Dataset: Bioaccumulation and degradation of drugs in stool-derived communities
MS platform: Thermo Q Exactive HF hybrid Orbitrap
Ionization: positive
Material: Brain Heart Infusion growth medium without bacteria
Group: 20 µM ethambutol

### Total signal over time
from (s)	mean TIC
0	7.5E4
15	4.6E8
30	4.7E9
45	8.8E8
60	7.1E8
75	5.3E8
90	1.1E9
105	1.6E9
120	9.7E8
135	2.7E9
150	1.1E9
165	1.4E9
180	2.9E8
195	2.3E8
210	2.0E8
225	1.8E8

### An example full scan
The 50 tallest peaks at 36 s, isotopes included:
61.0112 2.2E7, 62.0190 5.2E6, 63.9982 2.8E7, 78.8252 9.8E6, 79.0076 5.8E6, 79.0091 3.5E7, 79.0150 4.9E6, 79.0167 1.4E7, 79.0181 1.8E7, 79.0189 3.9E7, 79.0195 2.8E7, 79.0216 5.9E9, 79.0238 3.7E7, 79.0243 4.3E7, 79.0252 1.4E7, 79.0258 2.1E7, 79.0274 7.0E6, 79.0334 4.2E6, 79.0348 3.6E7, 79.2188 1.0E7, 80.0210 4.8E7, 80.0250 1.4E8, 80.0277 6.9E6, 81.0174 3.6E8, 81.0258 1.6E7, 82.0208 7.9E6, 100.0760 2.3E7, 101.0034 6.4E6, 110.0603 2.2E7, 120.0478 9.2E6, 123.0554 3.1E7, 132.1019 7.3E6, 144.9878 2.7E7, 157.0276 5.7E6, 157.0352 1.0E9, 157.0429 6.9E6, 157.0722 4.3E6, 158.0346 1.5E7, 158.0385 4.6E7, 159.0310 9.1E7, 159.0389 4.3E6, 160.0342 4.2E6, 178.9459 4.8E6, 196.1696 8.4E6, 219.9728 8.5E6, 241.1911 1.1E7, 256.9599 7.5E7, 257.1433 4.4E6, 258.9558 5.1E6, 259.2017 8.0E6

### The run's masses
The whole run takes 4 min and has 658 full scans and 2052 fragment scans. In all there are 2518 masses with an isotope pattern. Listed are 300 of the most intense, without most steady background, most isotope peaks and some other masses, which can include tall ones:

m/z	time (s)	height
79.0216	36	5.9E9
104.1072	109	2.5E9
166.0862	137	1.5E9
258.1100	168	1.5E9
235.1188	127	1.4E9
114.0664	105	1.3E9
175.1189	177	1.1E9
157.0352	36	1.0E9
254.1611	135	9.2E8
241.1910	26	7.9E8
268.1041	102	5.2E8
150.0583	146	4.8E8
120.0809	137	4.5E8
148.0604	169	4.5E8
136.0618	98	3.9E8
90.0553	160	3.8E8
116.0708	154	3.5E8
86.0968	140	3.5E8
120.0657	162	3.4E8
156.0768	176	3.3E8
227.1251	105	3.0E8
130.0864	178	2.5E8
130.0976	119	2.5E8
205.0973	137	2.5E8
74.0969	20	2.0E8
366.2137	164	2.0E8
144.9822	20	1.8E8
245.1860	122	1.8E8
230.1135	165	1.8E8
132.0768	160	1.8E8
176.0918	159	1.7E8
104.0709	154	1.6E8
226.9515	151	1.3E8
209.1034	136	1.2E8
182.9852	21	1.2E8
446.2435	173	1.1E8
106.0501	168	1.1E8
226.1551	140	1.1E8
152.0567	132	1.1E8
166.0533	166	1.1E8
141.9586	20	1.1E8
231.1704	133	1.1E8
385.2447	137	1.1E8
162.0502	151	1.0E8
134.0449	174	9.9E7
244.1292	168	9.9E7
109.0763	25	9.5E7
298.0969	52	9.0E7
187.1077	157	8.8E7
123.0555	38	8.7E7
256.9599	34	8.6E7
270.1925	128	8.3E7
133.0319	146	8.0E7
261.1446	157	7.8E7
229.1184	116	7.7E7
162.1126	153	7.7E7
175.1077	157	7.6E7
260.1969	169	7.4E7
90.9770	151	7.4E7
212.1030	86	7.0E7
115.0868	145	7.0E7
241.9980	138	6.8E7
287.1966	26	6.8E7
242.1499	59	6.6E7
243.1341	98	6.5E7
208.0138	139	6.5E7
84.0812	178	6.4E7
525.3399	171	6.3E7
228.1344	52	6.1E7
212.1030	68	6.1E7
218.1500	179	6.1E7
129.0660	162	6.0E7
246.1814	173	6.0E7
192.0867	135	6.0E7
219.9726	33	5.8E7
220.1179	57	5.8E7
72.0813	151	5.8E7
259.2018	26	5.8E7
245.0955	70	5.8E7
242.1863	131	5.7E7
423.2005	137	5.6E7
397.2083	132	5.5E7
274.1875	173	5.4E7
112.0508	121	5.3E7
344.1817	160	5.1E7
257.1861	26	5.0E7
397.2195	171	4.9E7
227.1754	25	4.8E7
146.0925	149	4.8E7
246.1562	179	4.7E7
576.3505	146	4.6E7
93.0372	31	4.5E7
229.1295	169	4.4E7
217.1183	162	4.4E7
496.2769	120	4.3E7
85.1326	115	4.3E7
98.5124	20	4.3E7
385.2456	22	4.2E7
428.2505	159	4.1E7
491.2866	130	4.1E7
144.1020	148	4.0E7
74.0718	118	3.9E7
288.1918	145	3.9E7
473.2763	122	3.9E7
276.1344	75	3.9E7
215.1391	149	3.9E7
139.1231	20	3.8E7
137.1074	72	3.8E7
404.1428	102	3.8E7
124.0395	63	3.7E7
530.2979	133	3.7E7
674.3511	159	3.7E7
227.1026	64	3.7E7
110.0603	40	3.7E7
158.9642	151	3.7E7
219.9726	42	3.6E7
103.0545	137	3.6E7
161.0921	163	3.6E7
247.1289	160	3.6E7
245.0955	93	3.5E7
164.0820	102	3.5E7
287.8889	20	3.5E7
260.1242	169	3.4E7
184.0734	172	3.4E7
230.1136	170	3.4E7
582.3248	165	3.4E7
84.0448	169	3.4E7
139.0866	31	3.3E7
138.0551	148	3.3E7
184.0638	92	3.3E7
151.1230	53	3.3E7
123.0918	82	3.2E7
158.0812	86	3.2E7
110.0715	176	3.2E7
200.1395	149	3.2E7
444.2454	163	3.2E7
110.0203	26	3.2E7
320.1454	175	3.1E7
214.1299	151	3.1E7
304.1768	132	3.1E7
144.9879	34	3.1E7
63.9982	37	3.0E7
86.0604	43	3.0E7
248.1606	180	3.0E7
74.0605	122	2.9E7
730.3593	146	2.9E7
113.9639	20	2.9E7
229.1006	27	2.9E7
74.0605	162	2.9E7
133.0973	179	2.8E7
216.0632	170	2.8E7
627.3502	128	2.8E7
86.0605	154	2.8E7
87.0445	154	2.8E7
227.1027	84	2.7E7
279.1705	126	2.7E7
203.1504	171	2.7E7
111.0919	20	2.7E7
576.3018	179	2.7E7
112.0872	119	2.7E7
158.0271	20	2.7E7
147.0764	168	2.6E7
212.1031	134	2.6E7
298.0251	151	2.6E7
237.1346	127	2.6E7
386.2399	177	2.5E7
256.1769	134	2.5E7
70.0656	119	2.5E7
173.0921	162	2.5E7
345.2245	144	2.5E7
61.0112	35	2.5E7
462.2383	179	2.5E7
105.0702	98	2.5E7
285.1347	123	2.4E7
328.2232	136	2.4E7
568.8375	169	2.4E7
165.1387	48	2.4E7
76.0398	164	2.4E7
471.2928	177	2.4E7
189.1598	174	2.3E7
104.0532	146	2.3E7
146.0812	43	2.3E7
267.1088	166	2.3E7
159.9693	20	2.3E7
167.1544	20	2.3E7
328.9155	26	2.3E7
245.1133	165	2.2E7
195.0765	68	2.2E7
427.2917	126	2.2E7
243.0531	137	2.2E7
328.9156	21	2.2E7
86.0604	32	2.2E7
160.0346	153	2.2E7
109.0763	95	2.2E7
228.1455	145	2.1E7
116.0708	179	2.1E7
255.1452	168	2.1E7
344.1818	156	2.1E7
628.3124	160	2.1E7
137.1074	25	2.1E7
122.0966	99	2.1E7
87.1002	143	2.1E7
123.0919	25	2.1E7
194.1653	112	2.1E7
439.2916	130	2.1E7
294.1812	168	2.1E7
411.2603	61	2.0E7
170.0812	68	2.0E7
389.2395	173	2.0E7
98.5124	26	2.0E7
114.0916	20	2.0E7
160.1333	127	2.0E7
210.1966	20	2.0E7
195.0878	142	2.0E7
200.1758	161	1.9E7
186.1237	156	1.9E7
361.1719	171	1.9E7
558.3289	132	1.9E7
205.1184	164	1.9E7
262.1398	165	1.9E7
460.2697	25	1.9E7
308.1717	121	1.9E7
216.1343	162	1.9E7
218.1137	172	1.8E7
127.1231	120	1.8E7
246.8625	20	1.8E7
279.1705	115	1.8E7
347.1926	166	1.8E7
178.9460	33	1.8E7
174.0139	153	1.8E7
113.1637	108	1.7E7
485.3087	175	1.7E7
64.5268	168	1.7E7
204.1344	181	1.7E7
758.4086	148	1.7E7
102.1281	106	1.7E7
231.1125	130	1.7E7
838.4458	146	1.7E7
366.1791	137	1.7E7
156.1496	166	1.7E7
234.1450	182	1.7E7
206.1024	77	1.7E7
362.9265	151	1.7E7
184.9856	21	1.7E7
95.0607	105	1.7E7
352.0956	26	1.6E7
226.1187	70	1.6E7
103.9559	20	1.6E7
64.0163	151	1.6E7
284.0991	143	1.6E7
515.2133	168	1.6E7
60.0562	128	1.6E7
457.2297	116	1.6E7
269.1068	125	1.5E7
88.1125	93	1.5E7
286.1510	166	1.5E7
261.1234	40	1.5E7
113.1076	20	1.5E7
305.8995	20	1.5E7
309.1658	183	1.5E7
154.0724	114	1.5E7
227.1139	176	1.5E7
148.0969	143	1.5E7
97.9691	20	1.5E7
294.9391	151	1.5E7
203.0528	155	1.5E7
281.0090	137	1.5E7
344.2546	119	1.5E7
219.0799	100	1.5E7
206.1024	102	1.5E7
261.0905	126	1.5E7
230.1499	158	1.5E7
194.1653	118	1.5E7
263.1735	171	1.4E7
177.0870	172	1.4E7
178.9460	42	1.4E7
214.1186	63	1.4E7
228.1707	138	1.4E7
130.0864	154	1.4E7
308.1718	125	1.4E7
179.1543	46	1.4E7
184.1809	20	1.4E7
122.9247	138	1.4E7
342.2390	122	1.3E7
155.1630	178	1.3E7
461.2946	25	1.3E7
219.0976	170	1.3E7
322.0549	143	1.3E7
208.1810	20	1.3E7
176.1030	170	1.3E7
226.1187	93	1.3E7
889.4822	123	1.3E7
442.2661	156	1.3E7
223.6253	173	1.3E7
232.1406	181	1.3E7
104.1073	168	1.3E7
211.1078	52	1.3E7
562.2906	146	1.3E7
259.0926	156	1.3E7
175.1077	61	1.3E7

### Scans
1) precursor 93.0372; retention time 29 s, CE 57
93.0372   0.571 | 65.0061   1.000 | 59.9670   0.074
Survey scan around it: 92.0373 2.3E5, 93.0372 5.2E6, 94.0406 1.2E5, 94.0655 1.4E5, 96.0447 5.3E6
Tentatively 1-methylsulfinylethane, CCS(C)=O (C3H8OS, [M+H]+).
Peaks:
- m/z 65.0061 CH5OS+
- m/z 93.0372 C3H9OS+ (precursor)
Candidates for C3H8OS [M+H]+, with the chance of each:
- 1-methylsulfinylethane, CCS(C)=O 0.51
- not listed 0.49

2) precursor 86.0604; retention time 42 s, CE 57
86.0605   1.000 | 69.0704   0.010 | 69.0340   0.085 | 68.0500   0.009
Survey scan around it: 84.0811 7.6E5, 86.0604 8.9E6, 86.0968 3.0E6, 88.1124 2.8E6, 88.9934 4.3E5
Tentatively 2-Pyrrolidinone, OC1=NCCC1 or a related isomer (C4H7NO, [M+H]+).
Peaks:
- m/z 68.0500 C4H6N+
- m/z 69.0340 C4H5O+
- m/z 86.0605 C4H8NO+ (precursor)
Candidates, with the chance of each:
- 2-Pyrrolidinone, OC1=NCCC1 as [M+H]+ 0.22
- gamma-Aminobutyric acid, NCCCC(=O)O as [M+H-H2O]+ 0.05
- not listed 0.73

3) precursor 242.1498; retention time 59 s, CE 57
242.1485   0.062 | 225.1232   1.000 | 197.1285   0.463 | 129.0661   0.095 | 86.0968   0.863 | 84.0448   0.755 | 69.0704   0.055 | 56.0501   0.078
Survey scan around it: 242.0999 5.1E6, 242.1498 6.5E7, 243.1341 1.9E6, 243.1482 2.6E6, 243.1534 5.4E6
Tentatively CC(C)CC1NC(=O)C(CCC(N)=O)NC1=O or a related isomer (C11H19N3O3, [M+H]+). Class: Carboxylic acids and derivatives.
Peaks:
- m/z 56.0501 C3H6N+
- m/z 69.0704 C5H9+
- m/z 84.0448 C4H6NO+
- m/z 86.0968 C5H12N+
- m/z 129.0661 C5H9N2O2+
- m/z 197.1285 C10H17N2O2+
- m/z 225.1232 C11H17N2O3+
- m/z 242.1485 C11H20N3O3+ (precursor)

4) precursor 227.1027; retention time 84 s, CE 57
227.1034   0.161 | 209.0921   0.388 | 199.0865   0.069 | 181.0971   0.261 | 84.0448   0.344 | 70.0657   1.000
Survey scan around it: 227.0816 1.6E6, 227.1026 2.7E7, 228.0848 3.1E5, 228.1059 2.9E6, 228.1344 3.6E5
Tentatively Cyclo(Pro-Glu), O=C(O)CCC1NC(=O)C2CCCN2C1=O or a related isomer (C10H14N2O4, [M+H]+). Class: Carboxylic acids and derivatives.
Peaks:
- m/z 70.0657 C4H8N+
- m/z 84.0448 C4H6NO+
- m/z 181.0971 C9H13N2O2+
- m/z 209.0921 C10H13N2O3+
- m/z 227.1034 C10H15N2O4+ (precursor)

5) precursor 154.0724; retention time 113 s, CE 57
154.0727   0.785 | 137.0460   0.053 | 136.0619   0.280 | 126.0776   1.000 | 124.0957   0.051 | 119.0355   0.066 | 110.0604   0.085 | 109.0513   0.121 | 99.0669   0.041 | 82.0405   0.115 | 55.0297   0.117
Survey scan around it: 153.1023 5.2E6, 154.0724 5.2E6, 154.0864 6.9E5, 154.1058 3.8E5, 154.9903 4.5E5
C5H7N5O, [M+H]+, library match (level 2). SMILES Nc1ncnc(N)c1NC=O.
Peaks:
- m/z 55.0297 C2H3N2+
- m/z 82.0405 C3H4N3+
- m/z 109.0513 C4H5N4+
- m/z 119.0355 C5H3N4+
- m/z 136.0619 C5H6N5+
- m/z 137.0460 C5H5N4O+
- m/z 154.0727 C5H8N5O+ (precursor)

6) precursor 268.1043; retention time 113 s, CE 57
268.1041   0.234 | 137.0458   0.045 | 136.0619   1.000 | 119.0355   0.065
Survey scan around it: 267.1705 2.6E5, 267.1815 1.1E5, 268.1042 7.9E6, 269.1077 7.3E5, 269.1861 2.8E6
[M+H]+ of Adenosine (C10H13N5O4); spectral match. Nc1ncnc2c1ncn2C1OC(CO)C(O)C1O.
Peaks:
- m/z 119.0355 C5H3N4+
- m/z 136.0619 C5H6N5+ protonated adenine
- m/z 137.0458 C5H5N4O+
- m/z 268.1041 C10H14N5O4+ (precursor)

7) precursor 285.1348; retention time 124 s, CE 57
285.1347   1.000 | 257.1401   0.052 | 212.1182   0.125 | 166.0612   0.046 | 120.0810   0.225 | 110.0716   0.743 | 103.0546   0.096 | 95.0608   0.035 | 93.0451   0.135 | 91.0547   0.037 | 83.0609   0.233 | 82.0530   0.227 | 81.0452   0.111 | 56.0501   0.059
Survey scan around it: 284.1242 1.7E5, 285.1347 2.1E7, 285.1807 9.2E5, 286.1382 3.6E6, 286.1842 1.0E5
Tentatively CYCLO(-HIS-PHE), O=C1NC(Cc2cnc[nH]2)C(=O)NC1Cc1ccccc1 or a related isomer (C15H16N4O2, [M+H]+).
Peaks:
- m/z 56.0501 C3H6N+
- m/z 81.0452 C4H5N2+
- m/z 83.0609 C4H7N2+
- m/z 91.0547 C7H7+
- m/z 93.0451 C5H5N2+
- m/z 95.0608 C5H7N2+
- m/z 103.0546 C8H7+
- m/z 110.0716 C5H8N3+
- m/z 120.0810 C8H10N+
- m/z 166.0612 C7H8N3O2+
- m/z 212.1182 C13H14N3+
- m/z 257.1401 C14H17N4O+
- m/z 285.1347 C15H17N4O2+ (precursor)

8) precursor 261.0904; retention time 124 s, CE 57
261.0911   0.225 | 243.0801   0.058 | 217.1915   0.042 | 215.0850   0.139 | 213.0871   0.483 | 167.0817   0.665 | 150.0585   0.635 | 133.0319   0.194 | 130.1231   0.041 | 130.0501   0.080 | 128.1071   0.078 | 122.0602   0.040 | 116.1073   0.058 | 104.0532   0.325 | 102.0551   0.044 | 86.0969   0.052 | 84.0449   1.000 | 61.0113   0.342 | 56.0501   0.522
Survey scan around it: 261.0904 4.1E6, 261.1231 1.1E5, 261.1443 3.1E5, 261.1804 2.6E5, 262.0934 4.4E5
Level 3: C10H16N2O4S | [M+H]+ | PyroGlu-Met or isomer | CSCCC(NC(=O)C1CCC(=O)N1)C(=O)O.
Peaks:
- m/z 84.0449 C4H6NO+
- m/z 86.0969 C5H12N+
- m/z 102.0551 C4H8NO2+
- m/z 104.0532 C4H10NS+
- m/z 122.0602 C7H8NO+
- m/z 130.0501 C5H8NO3+
- m/z 133.0319 C5H9O2S+
- m/z 150.0585 C5H12NO2S+
- m/z 167.0817 C8H11N2O2+
- m/z 213.0871 C9H13N2O4+
- m/z 215.0850 C9H15N2O2S+
- m/z 243.0801 C10H15N2O3S+
- m/z 261.0911 C10H17N2O4S+ (precursor)

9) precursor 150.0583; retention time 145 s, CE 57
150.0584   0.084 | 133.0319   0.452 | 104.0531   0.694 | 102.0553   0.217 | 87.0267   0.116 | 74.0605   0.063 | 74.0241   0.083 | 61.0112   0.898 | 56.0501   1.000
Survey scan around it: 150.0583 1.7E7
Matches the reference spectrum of Methionine. Formula C5H11NO2S, ion [M+H]+, structure NC(CCSC)C(=O)O.
Peaks:
- m/z 56.0501 C3H6N+
- m/z 61.0112 C2H5S+
- m/z 74.0241 C2H4NO2+
- m/z 74.0605 C3H8NO+
- m/z 87.0267 C4H7S+
- m/z 102.0553 C4H8NO2+
- m/z 104.0531 C4H10NS+
- m/z 133.0319 C5H9O2S+
- m/z 150.0584 C5H12NO2S+ (precursor)

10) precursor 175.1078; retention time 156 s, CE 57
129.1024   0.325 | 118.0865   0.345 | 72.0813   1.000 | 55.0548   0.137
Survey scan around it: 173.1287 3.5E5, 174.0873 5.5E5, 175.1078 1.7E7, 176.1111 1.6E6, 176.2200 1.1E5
Level 2: Gly-Val | C7H14N2O3 | [M+H]+ | CC(C)C(N=C(O)CN)C(=O)O.
Peaks:
- m/z 55.0548 C4H7+
- m/z 72.0813 C4H10N+ valine immonium
- m/z 118.0865 C5H12NO2+
- m/z 129.1024 C6H13N2O+

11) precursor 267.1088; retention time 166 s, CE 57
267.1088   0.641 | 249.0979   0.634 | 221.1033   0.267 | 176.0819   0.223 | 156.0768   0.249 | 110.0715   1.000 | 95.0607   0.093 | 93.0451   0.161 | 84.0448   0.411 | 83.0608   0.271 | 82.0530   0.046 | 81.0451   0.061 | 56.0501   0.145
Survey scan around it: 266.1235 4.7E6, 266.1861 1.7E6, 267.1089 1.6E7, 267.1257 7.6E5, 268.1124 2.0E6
Tentatively O=C1CCC(C(=O)NC(Cc2cnc[nH]2)C(=O)O)N1 or a related isomer (C11H14N4O4, [M+H]+).
Peaks:
- m/z 56.0501 C3H6N+
- m/z 81.0451 C4H5N2+
- m/z 83.0608 C4H7N2+
- m/z 84.0448 C4H6NO+
- m/z 93.0451 C5H5N2+
- m/z 95.0607 C5H7N2+
- m/z 110.0715 C5H8N3+
- m/z 156.0768 C6H10N3O2+
- m/z 176.0819 C9H10N3O+
- m/z 221.1033 C10H13N4O2+
- m/z 249.0979 C11H13N4O3+
- m/z 267.1088 C11H15N4O4+ (precursor)

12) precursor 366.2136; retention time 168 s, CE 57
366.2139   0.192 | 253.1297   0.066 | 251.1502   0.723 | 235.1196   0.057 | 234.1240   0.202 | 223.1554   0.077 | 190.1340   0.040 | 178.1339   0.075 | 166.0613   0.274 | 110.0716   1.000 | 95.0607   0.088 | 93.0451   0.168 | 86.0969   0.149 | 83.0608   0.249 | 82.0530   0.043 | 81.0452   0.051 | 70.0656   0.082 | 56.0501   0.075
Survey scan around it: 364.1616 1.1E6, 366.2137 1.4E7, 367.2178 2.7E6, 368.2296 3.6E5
Tentatively CC(C)CC(N)C(=O)NC(Cc1cnc[nH]1)C(=O)N1CCCC1C(=O)O or a related isomer (C17H27N5O4, [M+H]+).
Peaks:
- m/z 56.0501 C3H6N+
- m/z 70.0656 C4H8N+
- m/z 81.0452 C4H5N2+
- m/z 83.0608 C4H7N2+
- m/z 86.0969 C5H12N+
- m/z 93.0451 C5H5N2+
- m/z 95.0607 C5H7N2+
- m/z 110.0716 C5H8N3+
- m/z 166.0613 C7H8N3O2+
- m/z 178.1339 C10H16N3+
- m/z 190.1340 C11H16N3+
- m/z 223.1554 C11H19N4O+
- m/z 234.1240 C12H16N3O2+
- m/z 235.1196 C11H15N4O2+
- m/z 251.1502 C12H19N4O2+
- m/z 253.1297 C11H17N4O3+
- m/z 366.2139 C17H28N5O4+ (precursor)
Candidates for C17H27N5O4 [M+H]+, with the chance of each:
- CC(C)CC(N)C(=O)NC(Cc1cnc[nH]1)C(=O)N1CCCC1C(=O)O 0.39
- CCC(C)C(N)C(=O)NC(Cc1cnc[nH]1)C(=O)N1CCCC1C(=O)O 0.17
- not listed 0.44

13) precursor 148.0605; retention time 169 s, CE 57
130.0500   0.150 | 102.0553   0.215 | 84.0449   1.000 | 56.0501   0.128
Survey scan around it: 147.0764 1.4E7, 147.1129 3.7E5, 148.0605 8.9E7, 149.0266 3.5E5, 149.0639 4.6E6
Putatively glutamic acid (C5H9NO4, [M+H]+): NC(CCC(=O)O)C(=O)O.
Peaks:
- m/z 56.0501 C3H6N+
- m/z 84.0449 C4H6NO+
- m/z 102.0553 C4H8NO2+
- m/z 130.0500 C5H8NO3+

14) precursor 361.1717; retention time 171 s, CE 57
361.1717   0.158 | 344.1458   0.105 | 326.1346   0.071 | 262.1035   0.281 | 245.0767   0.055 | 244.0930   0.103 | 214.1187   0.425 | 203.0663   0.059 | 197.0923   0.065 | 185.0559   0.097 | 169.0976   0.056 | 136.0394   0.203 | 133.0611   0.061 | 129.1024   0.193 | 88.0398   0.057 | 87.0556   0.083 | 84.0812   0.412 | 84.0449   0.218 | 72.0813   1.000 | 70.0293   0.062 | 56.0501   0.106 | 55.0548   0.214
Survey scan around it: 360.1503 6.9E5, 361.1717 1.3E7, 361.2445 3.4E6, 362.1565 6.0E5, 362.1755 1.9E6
Tentatively Val-Asn-Glu, CC(C)C(N)C(=O)NC(CC(N)=O)C(=O)NC(CCC(=O)O)C(=O)O or a related isomer (C14H24N4O7, [M+H]+).
Peaks:
- m/z 55.0548 C4H7+
- m/z 56.0501 C3H6N+
- m/z 70.0293 C3H4NO+
- m/z 72.0813 C4H10N+
- m/z 84.0449 C4H6NO+
- m/z 84.0812 C5H10N+
- m/z 87.0556 C3H7N2O+
- m/z 88.0398 C3H6NO2+
- m/z 129.1024 C6H13N2O+
- m/z 133.0611 C4H9N2O3+
- m/z 136.0394 C7H6NO2+
- m/z 169.0976 C8H13N2O2+
- m/z 185.0559 C7H9N2O4+
- m/z 197.0923 C9H13N2O3+
- m/z 203.0663 C7H11N2O5+
- m/z 214.1187 C9H16N3O3+
- m/z 244.0930 C9H14N3O5+
- m/z 245.0767 C9H13N2O6+
- m/z 262.1035 C9H16N3O6+
- m/z 344.1458 C14H22N3O7+
- m/z 361.1717 C14H25N4O7+ (precursor)

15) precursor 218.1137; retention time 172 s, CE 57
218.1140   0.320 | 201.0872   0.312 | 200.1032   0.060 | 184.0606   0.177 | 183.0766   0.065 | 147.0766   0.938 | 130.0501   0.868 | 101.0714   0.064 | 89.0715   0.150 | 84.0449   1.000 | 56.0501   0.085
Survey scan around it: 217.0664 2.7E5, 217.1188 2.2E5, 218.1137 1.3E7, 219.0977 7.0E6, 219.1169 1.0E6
Tentatively Alanyl-l-glutamine, CC(N)C(=O)NC(CCC(N)=O)C(=O)O or a related isomer (C8H15N3O4, [M+H]+).
Peaks:
- m/z 56.0501 C3H6N+
- m/z 84.0449 C4H6NO+
- m/z 89.0715 C3H9N2O+
- m/z 101.0714 C4H9N2O+
- m/z 130.0501 C5H8NO3+
- m/z 147.0766 C5H11N2O3+
- m/z 183.0766 C8H11N2O3+
- m/z 200.1032 C8H14N3O3+
- m/z 201.0872 C8H13N2O4+
- m/z 218.1140 C8H16N3O4+ (precursor)

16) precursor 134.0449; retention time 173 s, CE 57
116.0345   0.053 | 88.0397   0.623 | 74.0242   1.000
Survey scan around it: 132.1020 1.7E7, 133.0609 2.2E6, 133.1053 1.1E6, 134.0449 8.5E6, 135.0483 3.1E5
C4H7NO4, seen as [M+H]+; assigned to Aspartic acid, NC(CC(=O)O)C(=O)O.
Peaks:
- m/z 74.0242 C2H4NO2+
- m/z 88.0397 C3H6NO2+
- m/z 116.0345 C4H6NO3+
Candidates for C4H7NO4 [M+H]+, with the chance of each:
- Aspartic acid, NC(CC(=O)O)C(=O)O 0.97
- not listed 0.03

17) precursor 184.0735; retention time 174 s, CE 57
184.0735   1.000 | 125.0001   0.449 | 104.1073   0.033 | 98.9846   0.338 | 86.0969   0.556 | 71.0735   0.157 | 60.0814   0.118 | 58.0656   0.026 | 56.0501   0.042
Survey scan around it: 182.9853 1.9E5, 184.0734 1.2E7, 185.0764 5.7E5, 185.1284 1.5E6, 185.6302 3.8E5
Level 2: Phosphocholine | C5H15NO4P | [M]+ | C[N+](C)(C)CCOP(=O)(O)O.
Peaks:
- m/z 56.0501 C3H6N+
- m/z 58.0656 C3H8N+ dimethyliminium
- m/z 60.0814 C3H10N+ protonated trimethylamine
- m/z 86.0969 C5H12N+
- m/z 98.9846 H4O4P+
- m/z 104.1073 C5H14NO+ choline
- m/z 125.0001 C2H6O4P+
- m/z 184.0735 C5H15NO4P+ (precursor)

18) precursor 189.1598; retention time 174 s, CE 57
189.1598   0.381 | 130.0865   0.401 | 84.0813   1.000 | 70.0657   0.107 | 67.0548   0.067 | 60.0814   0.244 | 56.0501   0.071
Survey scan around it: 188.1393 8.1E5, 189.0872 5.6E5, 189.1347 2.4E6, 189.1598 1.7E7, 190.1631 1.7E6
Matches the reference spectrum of Nepsilon,nepsilon,nepsilon-trimethyllysine. Formula C9H20N2O2, ion [M+H]+, structure C(N)(CCCC[N+](C)(C)C)C(=O)[O-].
Peaks:
- m/z 56.0501 C3H6N+
- m/z 60.0814 C3H10N+ protonated trimethylamine
- m/z 67.0548 C5H7+
- m/z 84.0813 C5H10N+
- m/z 130.0865 C6H12NO2+
- m/z 189.1598 C9H21N2O2+ (precursor)

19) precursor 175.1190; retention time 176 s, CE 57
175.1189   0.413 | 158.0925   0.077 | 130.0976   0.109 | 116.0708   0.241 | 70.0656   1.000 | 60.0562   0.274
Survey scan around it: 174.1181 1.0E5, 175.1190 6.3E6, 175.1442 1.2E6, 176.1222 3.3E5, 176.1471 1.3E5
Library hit: Arginine; C6H14N4O2; [M+H]+; C(CCNC(=N)N)C(N)C(=O)O.
Peaks:
- m/z 70.0656 C4H8N+
- m/z 116.0708 C5H10NO2+ (piece *CCCC(N)C(=O)O)
- m/z 130.0976 C5H12N3O+
- m/z 158.0925 C6H12N3O2+
- m/z 175.1189 C6H15N4O2+ (precursor)

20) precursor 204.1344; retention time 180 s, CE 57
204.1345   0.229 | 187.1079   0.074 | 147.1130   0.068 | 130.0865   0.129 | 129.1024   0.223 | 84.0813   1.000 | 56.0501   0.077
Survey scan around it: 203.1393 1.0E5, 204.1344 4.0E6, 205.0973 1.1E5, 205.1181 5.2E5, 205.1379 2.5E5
Tentatively GK dipeptide, NCCCCC(NC(=O)CN)C(=O)O or a related isomer (C8H17N3O3, [M+H]+).
Peaks:
- m/z 56.0501 C3H6N+
- m/z 84.0813 C5H10N+
- m/z 129.1024 C6H13N2O+
- m/z 130.0865 C6H12NO2+
- m/z 147.1130 C6H15N2O2+
- m/z 187.1079 C8H15N2O3+
- m/z 204.1345 C8H18N3O3+ (precursor)

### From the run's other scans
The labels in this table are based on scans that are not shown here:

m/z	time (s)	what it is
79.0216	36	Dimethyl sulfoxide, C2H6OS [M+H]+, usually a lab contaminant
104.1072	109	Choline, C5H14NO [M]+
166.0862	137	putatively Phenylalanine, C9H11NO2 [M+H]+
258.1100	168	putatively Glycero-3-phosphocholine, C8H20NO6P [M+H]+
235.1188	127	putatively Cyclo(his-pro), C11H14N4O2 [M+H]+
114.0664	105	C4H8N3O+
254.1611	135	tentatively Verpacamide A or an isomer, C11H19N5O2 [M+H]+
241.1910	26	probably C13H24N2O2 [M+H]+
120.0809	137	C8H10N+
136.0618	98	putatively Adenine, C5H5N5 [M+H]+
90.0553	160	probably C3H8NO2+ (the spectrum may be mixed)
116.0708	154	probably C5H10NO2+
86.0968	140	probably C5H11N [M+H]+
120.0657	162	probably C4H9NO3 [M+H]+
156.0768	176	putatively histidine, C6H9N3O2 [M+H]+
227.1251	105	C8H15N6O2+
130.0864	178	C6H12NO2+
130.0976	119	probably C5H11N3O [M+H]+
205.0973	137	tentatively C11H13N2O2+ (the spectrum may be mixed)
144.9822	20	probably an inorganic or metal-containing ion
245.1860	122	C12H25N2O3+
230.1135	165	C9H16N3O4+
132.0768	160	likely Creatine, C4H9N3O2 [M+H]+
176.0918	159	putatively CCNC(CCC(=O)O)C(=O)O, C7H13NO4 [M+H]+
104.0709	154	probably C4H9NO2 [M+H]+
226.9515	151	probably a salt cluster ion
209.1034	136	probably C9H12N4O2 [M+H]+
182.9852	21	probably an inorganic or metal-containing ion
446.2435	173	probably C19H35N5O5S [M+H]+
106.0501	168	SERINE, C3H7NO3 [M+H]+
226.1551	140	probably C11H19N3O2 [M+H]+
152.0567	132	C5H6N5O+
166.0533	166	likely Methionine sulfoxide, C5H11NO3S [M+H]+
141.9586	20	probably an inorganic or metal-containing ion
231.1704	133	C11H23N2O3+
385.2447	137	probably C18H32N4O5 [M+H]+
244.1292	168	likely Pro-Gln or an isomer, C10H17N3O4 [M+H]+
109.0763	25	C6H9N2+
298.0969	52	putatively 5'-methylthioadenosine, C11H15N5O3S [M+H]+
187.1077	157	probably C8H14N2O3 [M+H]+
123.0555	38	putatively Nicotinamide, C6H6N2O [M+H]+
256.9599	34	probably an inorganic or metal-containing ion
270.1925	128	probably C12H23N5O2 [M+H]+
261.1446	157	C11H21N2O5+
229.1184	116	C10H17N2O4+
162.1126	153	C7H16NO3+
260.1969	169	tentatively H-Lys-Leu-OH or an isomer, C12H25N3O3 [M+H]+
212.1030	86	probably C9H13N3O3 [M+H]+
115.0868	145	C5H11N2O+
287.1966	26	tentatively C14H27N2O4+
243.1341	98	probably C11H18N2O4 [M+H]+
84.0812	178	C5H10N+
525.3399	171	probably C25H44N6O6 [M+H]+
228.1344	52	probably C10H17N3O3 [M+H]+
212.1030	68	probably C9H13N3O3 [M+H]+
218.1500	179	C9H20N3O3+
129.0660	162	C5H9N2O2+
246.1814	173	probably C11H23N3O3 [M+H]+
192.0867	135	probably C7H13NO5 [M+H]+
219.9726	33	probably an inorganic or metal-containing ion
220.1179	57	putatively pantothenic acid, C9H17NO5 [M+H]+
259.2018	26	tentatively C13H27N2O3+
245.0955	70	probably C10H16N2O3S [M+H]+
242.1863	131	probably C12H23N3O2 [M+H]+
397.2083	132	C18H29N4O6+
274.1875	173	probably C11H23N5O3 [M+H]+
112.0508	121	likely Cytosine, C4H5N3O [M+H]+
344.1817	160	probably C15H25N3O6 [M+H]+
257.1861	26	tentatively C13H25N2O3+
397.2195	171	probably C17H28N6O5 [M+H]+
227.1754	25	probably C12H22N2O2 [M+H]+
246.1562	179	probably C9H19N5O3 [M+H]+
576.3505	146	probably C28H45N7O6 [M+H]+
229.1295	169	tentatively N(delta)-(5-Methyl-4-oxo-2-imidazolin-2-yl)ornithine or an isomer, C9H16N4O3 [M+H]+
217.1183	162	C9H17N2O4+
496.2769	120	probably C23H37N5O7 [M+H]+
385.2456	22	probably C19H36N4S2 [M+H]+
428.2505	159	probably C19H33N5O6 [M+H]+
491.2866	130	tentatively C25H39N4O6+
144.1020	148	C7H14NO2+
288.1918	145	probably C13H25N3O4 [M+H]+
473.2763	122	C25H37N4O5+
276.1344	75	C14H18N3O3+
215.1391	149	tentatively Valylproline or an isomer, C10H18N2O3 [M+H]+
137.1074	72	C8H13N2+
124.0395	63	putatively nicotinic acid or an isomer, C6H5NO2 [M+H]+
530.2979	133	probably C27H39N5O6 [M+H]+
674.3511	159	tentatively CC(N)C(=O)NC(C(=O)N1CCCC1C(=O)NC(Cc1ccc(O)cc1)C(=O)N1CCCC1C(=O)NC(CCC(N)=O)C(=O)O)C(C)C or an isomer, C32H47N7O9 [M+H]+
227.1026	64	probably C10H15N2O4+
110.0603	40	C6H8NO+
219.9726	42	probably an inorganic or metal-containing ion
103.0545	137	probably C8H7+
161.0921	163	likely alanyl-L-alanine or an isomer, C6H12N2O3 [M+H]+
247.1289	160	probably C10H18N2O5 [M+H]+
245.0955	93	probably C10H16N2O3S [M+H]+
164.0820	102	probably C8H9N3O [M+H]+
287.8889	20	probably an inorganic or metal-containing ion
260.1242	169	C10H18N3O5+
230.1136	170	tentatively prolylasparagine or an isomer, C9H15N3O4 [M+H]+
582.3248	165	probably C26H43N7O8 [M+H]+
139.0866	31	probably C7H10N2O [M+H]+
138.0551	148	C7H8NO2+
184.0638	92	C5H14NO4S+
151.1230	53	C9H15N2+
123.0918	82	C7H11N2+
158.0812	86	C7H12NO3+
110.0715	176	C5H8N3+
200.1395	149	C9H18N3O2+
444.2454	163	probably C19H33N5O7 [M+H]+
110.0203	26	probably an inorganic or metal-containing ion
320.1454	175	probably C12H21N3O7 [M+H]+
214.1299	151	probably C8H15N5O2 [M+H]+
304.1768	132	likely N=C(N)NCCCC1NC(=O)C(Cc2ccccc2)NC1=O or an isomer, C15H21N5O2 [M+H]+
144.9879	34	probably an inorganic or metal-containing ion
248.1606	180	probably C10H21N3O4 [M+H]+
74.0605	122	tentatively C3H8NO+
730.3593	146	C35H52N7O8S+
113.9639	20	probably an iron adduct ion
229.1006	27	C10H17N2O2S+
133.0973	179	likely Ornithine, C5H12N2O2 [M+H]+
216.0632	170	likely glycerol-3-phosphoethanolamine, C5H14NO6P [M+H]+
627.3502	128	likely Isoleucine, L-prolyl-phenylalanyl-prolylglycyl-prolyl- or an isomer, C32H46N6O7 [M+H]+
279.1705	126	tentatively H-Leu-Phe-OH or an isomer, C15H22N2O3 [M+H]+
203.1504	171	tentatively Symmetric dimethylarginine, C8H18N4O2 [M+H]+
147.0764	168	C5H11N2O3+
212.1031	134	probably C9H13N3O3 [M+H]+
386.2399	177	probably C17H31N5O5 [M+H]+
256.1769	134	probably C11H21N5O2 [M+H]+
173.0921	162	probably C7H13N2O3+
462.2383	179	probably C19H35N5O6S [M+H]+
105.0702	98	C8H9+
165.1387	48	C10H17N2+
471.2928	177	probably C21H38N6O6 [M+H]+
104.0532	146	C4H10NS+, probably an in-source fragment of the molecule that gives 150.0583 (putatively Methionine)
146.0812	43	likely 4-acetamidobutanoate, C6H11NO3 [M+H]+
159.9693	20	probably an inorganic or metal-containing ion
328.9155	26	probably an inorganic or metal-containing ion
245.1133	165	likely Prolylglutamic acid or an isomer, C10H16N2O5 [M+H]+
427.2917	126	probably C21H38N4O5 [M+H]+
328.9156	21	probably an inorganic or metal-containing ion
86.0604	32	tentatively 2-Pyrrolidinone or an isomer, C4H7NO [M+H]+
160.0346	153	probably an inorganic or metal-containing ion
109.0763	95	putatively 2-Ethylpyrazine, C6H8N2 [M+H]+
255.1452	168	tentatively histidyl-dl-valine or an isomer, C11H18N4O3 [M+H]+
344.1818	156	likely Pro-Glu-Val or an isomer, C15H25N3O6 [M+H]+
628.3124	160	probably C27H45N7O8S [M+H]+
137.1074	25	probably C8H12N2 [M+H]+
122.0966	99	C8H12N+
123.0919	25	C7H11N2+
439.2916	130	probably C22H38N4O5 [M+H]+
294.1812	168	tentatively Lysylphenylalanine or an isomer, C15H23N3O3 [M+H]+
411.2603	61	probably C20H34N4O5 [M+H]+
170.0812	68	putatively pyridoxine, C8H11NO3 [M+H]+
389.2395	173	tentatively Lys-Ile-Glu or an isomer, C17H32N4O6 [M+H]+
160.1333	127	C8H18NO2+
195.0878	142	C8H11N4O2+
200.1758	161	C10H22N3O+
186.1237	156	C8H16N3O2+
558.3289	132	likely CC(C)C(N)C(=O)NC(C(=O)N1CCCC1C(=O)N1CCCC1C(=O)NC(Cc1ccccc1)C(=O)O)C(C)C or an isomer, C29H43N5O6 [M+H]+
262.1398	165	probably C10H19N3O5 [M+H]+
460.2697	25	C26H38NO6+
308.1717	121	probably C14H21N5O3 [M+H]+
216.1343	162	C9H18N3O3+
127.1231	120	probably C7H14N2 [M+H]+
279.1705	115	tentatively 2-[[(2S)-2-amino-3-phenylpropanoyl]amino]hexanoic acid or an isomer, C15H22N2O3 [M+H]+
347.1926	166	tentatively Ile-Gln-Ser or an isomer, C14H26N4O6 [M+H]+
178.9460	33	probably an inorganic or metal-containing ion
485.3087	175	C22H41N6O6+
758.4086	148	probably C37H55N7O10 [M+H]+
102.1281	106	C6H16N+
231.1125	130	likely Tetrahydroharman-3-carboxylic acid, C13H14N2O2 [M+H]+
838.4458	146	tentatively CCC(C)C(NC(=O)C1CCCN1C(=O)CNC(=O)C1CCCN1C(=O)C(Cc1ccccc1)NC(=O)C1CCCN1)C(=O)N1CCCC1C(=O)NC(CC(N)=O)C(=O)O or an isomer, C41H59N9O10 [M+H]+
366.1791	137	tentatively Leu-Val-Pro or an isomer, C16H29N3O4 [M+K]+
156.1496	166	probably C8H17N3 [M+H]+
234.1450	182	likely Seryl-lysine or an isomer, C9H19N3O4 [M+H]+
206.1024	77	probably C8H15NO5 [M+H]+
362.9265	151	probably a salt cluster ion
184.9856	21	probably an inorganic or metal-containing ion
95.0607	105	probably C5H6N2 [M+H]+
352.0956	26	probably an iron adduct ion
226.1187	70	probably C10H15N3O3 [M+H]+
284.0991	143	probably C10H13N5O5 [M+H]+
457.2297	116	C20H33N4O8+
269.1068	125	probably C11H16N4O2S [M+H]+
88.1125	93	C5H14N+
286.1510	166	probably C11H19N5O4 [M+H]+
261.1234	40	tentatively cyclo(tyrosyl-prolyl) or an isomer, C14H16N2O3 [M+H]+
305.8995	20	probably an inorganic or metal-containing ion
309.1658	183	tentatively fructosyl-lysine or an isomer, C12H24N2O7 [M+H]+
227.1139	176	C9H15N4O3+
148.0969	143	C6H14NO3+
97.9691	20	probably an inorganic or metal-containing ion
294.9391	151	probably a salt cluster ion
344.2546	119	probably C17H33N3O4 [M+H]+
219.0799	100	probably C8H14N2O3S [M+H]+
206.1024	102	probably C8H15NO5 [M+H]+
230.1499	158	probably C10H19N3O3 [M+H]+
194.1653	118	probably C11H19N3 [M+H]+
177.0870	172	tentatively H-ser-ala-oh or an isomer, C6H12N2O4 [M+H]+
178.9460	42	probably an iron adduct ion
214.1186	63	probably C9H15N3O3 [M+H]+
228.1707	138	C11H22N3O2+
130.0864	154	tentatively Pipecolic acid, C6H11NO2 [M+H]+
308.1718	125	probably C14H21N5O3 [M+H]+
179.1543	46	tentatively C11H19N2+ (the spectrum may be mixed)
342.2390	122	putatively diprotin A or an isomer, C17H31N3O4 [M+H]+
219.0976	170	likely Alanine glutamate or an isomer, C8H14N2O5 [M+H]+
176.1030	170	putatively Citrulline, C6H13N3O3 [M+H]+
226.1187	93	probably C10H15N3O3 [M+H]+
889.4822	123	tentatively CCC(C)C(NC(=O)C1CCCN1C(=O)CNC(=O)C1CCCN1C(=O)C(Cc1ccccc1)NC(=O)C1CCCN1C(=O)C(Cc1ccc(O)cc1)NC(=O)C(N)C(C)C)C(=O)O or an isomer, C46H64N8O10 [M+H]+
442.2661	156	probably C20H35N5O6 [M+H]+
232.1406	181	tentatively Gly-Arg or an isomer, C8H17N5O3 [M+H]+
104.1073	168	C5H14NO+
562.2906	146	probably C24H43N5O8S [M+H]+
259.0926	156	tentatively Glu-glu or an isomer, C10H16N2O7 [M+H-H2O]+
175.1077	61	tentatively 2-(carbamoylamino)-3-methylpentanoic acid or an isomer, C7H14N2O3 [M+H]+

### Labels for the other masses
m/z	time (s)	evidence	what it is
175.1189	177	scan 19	putatively Arginine, C6H14N4O2 [M+H]+
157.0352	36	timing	probably [2M+H]+ of the molecule that gives 79.0216 (Dimethyl sulfoxide), usually a lab contaminant
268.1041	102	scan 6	putatively Adenosine, C10H13N5O4 [M+H]+
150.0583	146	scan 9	putatively Methionine, C5H11NO2S [M+H]+
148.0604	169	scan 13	putatively glutamic acid, C5H9NO4 [M+H]+
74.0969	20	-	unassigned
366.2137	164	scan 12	tentatively CC(C)CC(N)C(=O)NC(Cc1cnc[nH]1)C(=O)N1CCCC1C(=O)O or an isomer, C17H27N5O4 [M+H]+
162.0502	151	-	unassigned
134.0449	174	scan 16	Aspartic acid, C4H7NO4 [M+H]+
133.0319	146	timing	probably [M+H-NH3]+ of the molecule that gives 150.0583 (putatively Methionine)
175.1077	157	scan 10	putatively Gly-Val, C7H14N2O3 [M+H]+
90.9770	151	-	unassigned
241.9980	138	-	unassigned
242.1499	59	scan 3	tentatively CC(C)CC1NC(=O)C(CCC(N)=O)NC1=O or an isomer, C11H19N3O3 [M+H]+
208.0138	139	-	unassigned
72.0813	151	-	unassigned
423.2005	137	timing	probably [M+K]+ of the molecule that gives 385.2447 (C18H32N4O5)
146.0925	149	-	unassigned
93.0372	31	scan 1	tentatively 1-methylsulfinylethane, C3H8OS [M+H]+
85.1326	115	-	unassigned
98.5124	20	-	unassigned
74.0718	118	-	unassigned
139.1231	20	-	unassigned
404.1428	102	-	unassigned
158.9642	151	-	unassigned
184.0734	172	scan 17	putatively Phosphocholine, C5H15NO4P [M]+
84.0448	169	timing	probably an in-source fragment of the molecule that gives 148.0604 (putatively glutamic acid)
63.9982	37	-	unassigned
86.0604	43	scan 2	tentatively 2-Pyrrolidinone or an isomer, C4H7NO [M+H]+
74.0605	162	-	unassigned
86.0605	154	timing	probably [M+H-H2O]+ of the molecule that gives 104.0709 (C4H9NO2)
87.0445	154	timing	probably [M+H-NH3]+ of the molecule that gives 104.0709 (C4H9NO2)
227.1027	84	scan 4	tentatively Cyclo(Pro-Glu) or an isomer, C10H14N2O4 [M+H]+
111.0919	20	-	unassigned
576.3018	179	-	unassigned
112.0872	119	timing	probably [M+H-H2O]+ of the molecule that gives 130.0976 (C5H11N3O)
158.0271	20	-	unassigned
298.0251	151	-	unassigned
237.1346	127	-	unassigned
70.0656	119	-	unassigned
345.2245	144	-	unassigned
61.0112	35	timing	probably [M+H-H2O]+ of the molecule that gives 79.0216 (Dimethyl sulfoxide), usually a lab contaminant
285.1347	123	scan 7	tentatively CYCLO(-HIS-PHE) or an isomer, C15H16N4O2 [M+H]+
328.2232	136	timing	probably [M+H]+ of the molecule that gives 366.1791 (tentatively Leu-Val-Pro or an isomer)
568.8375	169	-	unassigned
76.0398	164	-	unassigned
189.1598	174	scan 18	putatively Nepsilon,nepsilon,nepsilon-trimethyllysine, C9H20N2O2 [M+H]+
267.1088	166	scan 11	tentatively O=C1CCC(C(=O)NC(Cc2cnc[nH]2)C(=O)O)N1 or an isomer, C11H14N4O4 [M+H]+
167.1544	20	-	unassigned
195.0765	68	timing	probably [M+H-NH3]+ of the molecule that gives 212.1030 (C9H13N3O3)
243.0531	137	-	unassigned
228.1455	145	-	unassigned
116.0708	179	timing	probably [M+H-NH3]+ of the molecule that gives 133.0973 (likely Ornithine)
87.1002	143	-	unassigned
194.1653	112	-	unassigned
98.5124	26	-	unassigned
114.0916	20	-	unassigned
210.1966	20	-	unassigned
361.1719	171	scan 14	tentatively Val-Asn-Glu or an isomer, C14H24N4O7 [M+H]+
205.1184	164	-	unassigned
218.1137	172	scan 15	tentatively Alanyl-l-glutamine or an isomer, C8H15N3O4 [M+H]+
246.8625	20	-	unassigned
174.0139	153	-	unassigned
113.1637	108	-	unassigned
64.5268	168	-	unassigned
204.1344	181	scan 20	tentatively GK dipeptide or an isomer, C8H17N3O3 [M+H]+
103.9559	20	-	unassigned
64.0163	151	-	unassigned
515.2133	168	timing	probably [2M+H]+ of the molecule that gives 258.1100 (putatively Glycero-3-phosphocholine)
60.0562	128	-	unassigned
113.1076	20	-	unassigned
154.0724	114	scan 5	putatively Nc1ncnc(N)c1NC=O, C5H7N5O [M+H]+
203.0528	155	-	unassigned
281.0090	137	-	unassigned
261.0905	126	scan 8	tentatively PyroGlu-Met or an isomer, C10H16N2O4S [M+H]+
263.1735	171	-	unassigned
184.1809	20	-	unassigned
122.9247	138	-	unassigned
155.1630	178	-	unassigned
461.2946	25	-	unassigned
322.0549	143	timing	probably [M+K]+ of the molecule that gives 284.0991 (C10H13N5O5)
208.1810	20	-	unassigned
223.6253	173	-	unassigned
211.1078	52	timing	probably [M+H-NH3]+ of the molecule that gives 228.1344 (C10H17N3O3)

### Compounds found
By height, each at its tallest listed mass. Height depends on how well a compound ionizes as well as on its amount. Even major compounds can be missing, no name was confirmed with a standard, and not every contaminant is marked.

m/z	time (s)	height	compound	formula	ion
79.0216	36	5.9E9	Dimethyl sulfoxide, usually a lab contaminant	C2H6OS	[M+H]+
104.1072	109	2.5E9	Choline	C5H14NO	[M]+
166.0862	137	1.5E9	putatively Phenylalanine	C9H11NO2	[M+H]+
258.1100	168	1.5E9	putatively Glycero-3-phosphocholine	C8H20NO6P	[M+H]+
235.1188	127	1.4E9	putatively Cyclo(his-pro)	C11H14N4O2	[M+H]+
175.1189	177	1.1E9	putatively Arginine	C6H14N4O2	[M+H]+
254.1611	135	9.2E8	tentatively Verpacamide A or an isomer	C11H19N5O2	[M+H]+
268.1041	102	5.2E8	putatively Adenosine	C10H13N5O4	[M+H]+
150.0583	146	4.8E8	putatively Methionine	C5H11NO2S	[M+H]+
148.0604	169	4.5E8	putatively glutamic acid	C5H9NO4	[M+H]+
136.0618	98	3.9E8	putatively Adenine	C5H5N5	[M+H]+
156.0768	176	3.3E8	putatively histidine	C6H9N3O2	[M+H]+
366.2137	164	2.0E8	tentatively CC(C)CC(N)C(=O)NC(Cc1cnc[nH]1)C(=O)N1CCCC1C(=O)O or an isomer	C17H27N5O4	[M+H]+
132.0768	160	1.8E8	likely Creatine	C4H9N3O2	[M+H]+
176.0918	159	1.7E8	putatively CCNC(CCC(=O)O)C(=O)O	C7H13NO4	[M+H]+
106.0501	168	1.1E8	SERINE	C3H7NO3	[M+H]+
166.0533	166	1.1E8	likely Methionine sulfoxide	C5H11NO3S	[M+H]+
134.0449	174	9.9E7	Aspartic acid	C4H7NO4	[M+H]+
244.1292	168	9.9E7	likely Pro-Gln or an isomer	C10H17N3O4	[M+H]+
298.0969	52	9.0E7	putatively 5'-methylthioadenosine	C11H15N5O3S	[M+H]+
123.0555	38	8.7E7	putatively Nicotinamide	C6H6N2O	[M+H]+
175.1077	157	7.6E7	putatively Gly-Val	C7H14N2O3	[M+H]+
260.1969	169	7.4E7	tentatively H-Lys-Leu-OH or an isomer	C12H25N3O3	[M+H]+
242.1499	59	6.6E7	tentatively CC(C)CC1NC(=O)C(CCC(N)=O)NC1=O or an isomer	C11H19N3O3	[M+H]+
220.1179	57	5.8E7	putatively pantothenic acid	C9H17NO5	[M+H]+
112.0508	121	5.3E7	likely Cytosine	C4H5N3O	[M+H]+
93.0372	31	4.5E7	tentatively 1-methylsulfinylethane	C3H8OS	[M+H]+
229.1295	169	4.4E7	tentatively N(delta)-(5-Methyl-4-oxo-2-imidazolin-2-yl)ornithine or an isomer	C9H16N4O3	[M+H]+
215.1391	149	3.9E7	tentatively Valylproline or an isomer	C10H18N2O3	[M+H]+
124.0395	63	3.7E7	putatively nicotinic acid or an isomer	C6H5NO2	[M+H]+
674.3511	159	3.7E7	tentatively CC(N)C(=O)NC(C(=O)N1CCCC1C(=O)NC(Cc1ccc(O)cc1)C(=O)N1CCCC1C(=O)NC(CCC(N)=O)C(=O)O)C(C)C or an isomer	C32H47N7O9	[M+H]+
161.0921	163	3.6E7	likely alanyl-L-alanine or an isomer	C6H12N2O3	[M+H]+
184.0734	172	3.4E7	putatively Phosphocholine	C5H15NO4P	[M]+
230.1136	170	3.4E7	tentatively prolylasparagine or an isomer	C9H15N3O4	[M+H]+
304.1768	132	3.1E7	likely N=C(N)NCCCC1NC(=O)C(Cc2ccccc2)NC1=O or an isomer	C15H21N5O2	[M+H]+
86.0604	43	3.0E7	tentatively 2-Pyrrolidinone or an isomer	C4H7NO	[M+H]+
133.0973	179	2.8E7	likely Ornithine	C5H12N2O2	[M+H]+
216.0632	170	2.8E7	likely glycerol-3-phosphoethanolamine	C5H14NO6P	[M+H]+
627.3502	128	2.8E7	likely Isoleucine, L-prolyl-phenylalanyl-prolylglycyl-prolyl- or an isomer	C32H46N6O7	[M+H]+
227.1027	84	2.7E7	tentatively Cyclo(Pro-Glu) or an isomer	C10H14N2O4	[M+H]+
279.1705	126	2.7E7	tentatively H-Leu-Phe-OH or an isomer	C15H22N2O3	[M+H]+
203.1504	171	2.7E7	tentatively Symmetric dimethylarginine	C8H18N4O2	[M+H]+
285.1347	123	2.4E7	tentatively CYCLO(-HIS-PHE) or an isomer	C15H16N4O2	[M+H]+
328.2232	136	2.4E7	tentatively Leu-Val-Pro or an isomer	C16H29N3O4	probably [M+H]+
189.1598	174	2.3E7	putatively Nepsilon,nepsilon,nepsilon-trimethyllysine	C9H20N2O2	[M+H]+
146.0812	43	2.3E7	likely 4-acetamidobutanoate	C6H11NO3	[M+H]+
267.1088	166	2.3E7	tentatively O=C1CCC(C(=O)NC(Cc2cnc[nH]2)C(=O)O)N1 or an isomer	C11H14N4O4	[M+H]+
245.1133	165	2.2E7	likely Prolylglutamic acid or an isomer	C10H16N2O5	[M+H]+
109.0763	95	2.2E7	putatively 2-Ethylpyrazine	C6H8N2	[M+H]+
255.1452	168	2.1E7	tentatively histidyl-dl-valine or an isomer	C11H18N4O3	[M+H]+
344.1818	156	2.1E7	likely Pro-Glu-Val or an isomer	C15H25N3O6	[M+H]+
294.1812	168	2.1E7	tentatively Lysylphenylalanine or an isomer	C15H23N3O3	[M+H]+
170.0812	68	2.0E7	putatively pyridoxine	C8H11NO3	[M+H]+
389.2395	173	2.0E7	tentatively Lys-Ile-Glu or an isomer	C17H32N4O6	[M+H]+
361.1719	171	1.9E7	tentatively Val-Asn-Glu or an isomer	C14H24N4O7	[M+H]+
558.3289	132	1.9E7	likely CC(C)C(N)C(=O)NC(C(=O)N1CCCC1C(=O)N1CCCC1C(=O)NC(Cc1ccccc1)C(=O)O)C(C)C or an isomer	C29H43N5O6	[M+H]+
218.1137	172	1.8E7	tentatively Alanyl-l-glutamine or an isomer	C8H15N3O4	[M+H]+
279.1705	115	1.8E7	tentatively 2-[[(2S)-2-amino-3-phenylpropanoyl]amino]hexanoic acid or an isomer	C15H22N2O3	[M+H]+
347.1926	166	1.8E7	tentatively Ile-Gln-Ser or an isomer	C14H26N4O6	[M+H]+
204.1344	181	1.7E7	tentatively GK dipeptide or an isomer	C8H17N3O3	[M+H]+
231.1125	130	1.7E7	likely Tetrahydroharman-3-carboxylic acid	C13H14N2O2	[M+H]+
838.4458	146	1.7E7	tentatively CCC(C)C(NC(=O)C1CCCN1C(=O)CNC(=O)C1CCCN1C(=O)C(Cc1ccccc1)NC(=O)C1CCCN1)C(=O)N1CCCC1C(=O)NC(CC(N)=O)C(=O)O or an isomer	C41H59N9O10	[M+H]+
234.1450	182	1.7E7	likely Seryl-lysine or an isomer	C9H19N3O4	[M+H]+
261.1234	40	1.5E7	tentatively cyclo(tyrosyl-prolyl) or an isomer	C14H16N2O3	[M+H]+
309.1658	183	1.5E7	tentatively fructosyl-lysine or an isomer	C12H24N2O7	[M+H]+
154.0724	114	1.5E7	putatively Nc1ncnc(N)c1NC=O	C5H7N5O	[M+H]+
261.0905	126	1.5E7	tentatively PyroGlu-Met or an isomer	C10H16N2O4S	[M+H]+
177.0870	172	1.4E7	tentatively H-ser-ala-oh or an isomer	C6H12N2O4	[M+H]+
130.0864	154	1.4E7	tentatively Pipecolic acid	C6H11NO2	[M+H]+
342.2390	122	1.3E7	putatively diprotin A or an isomer	C17H31N3O4	[M+H]+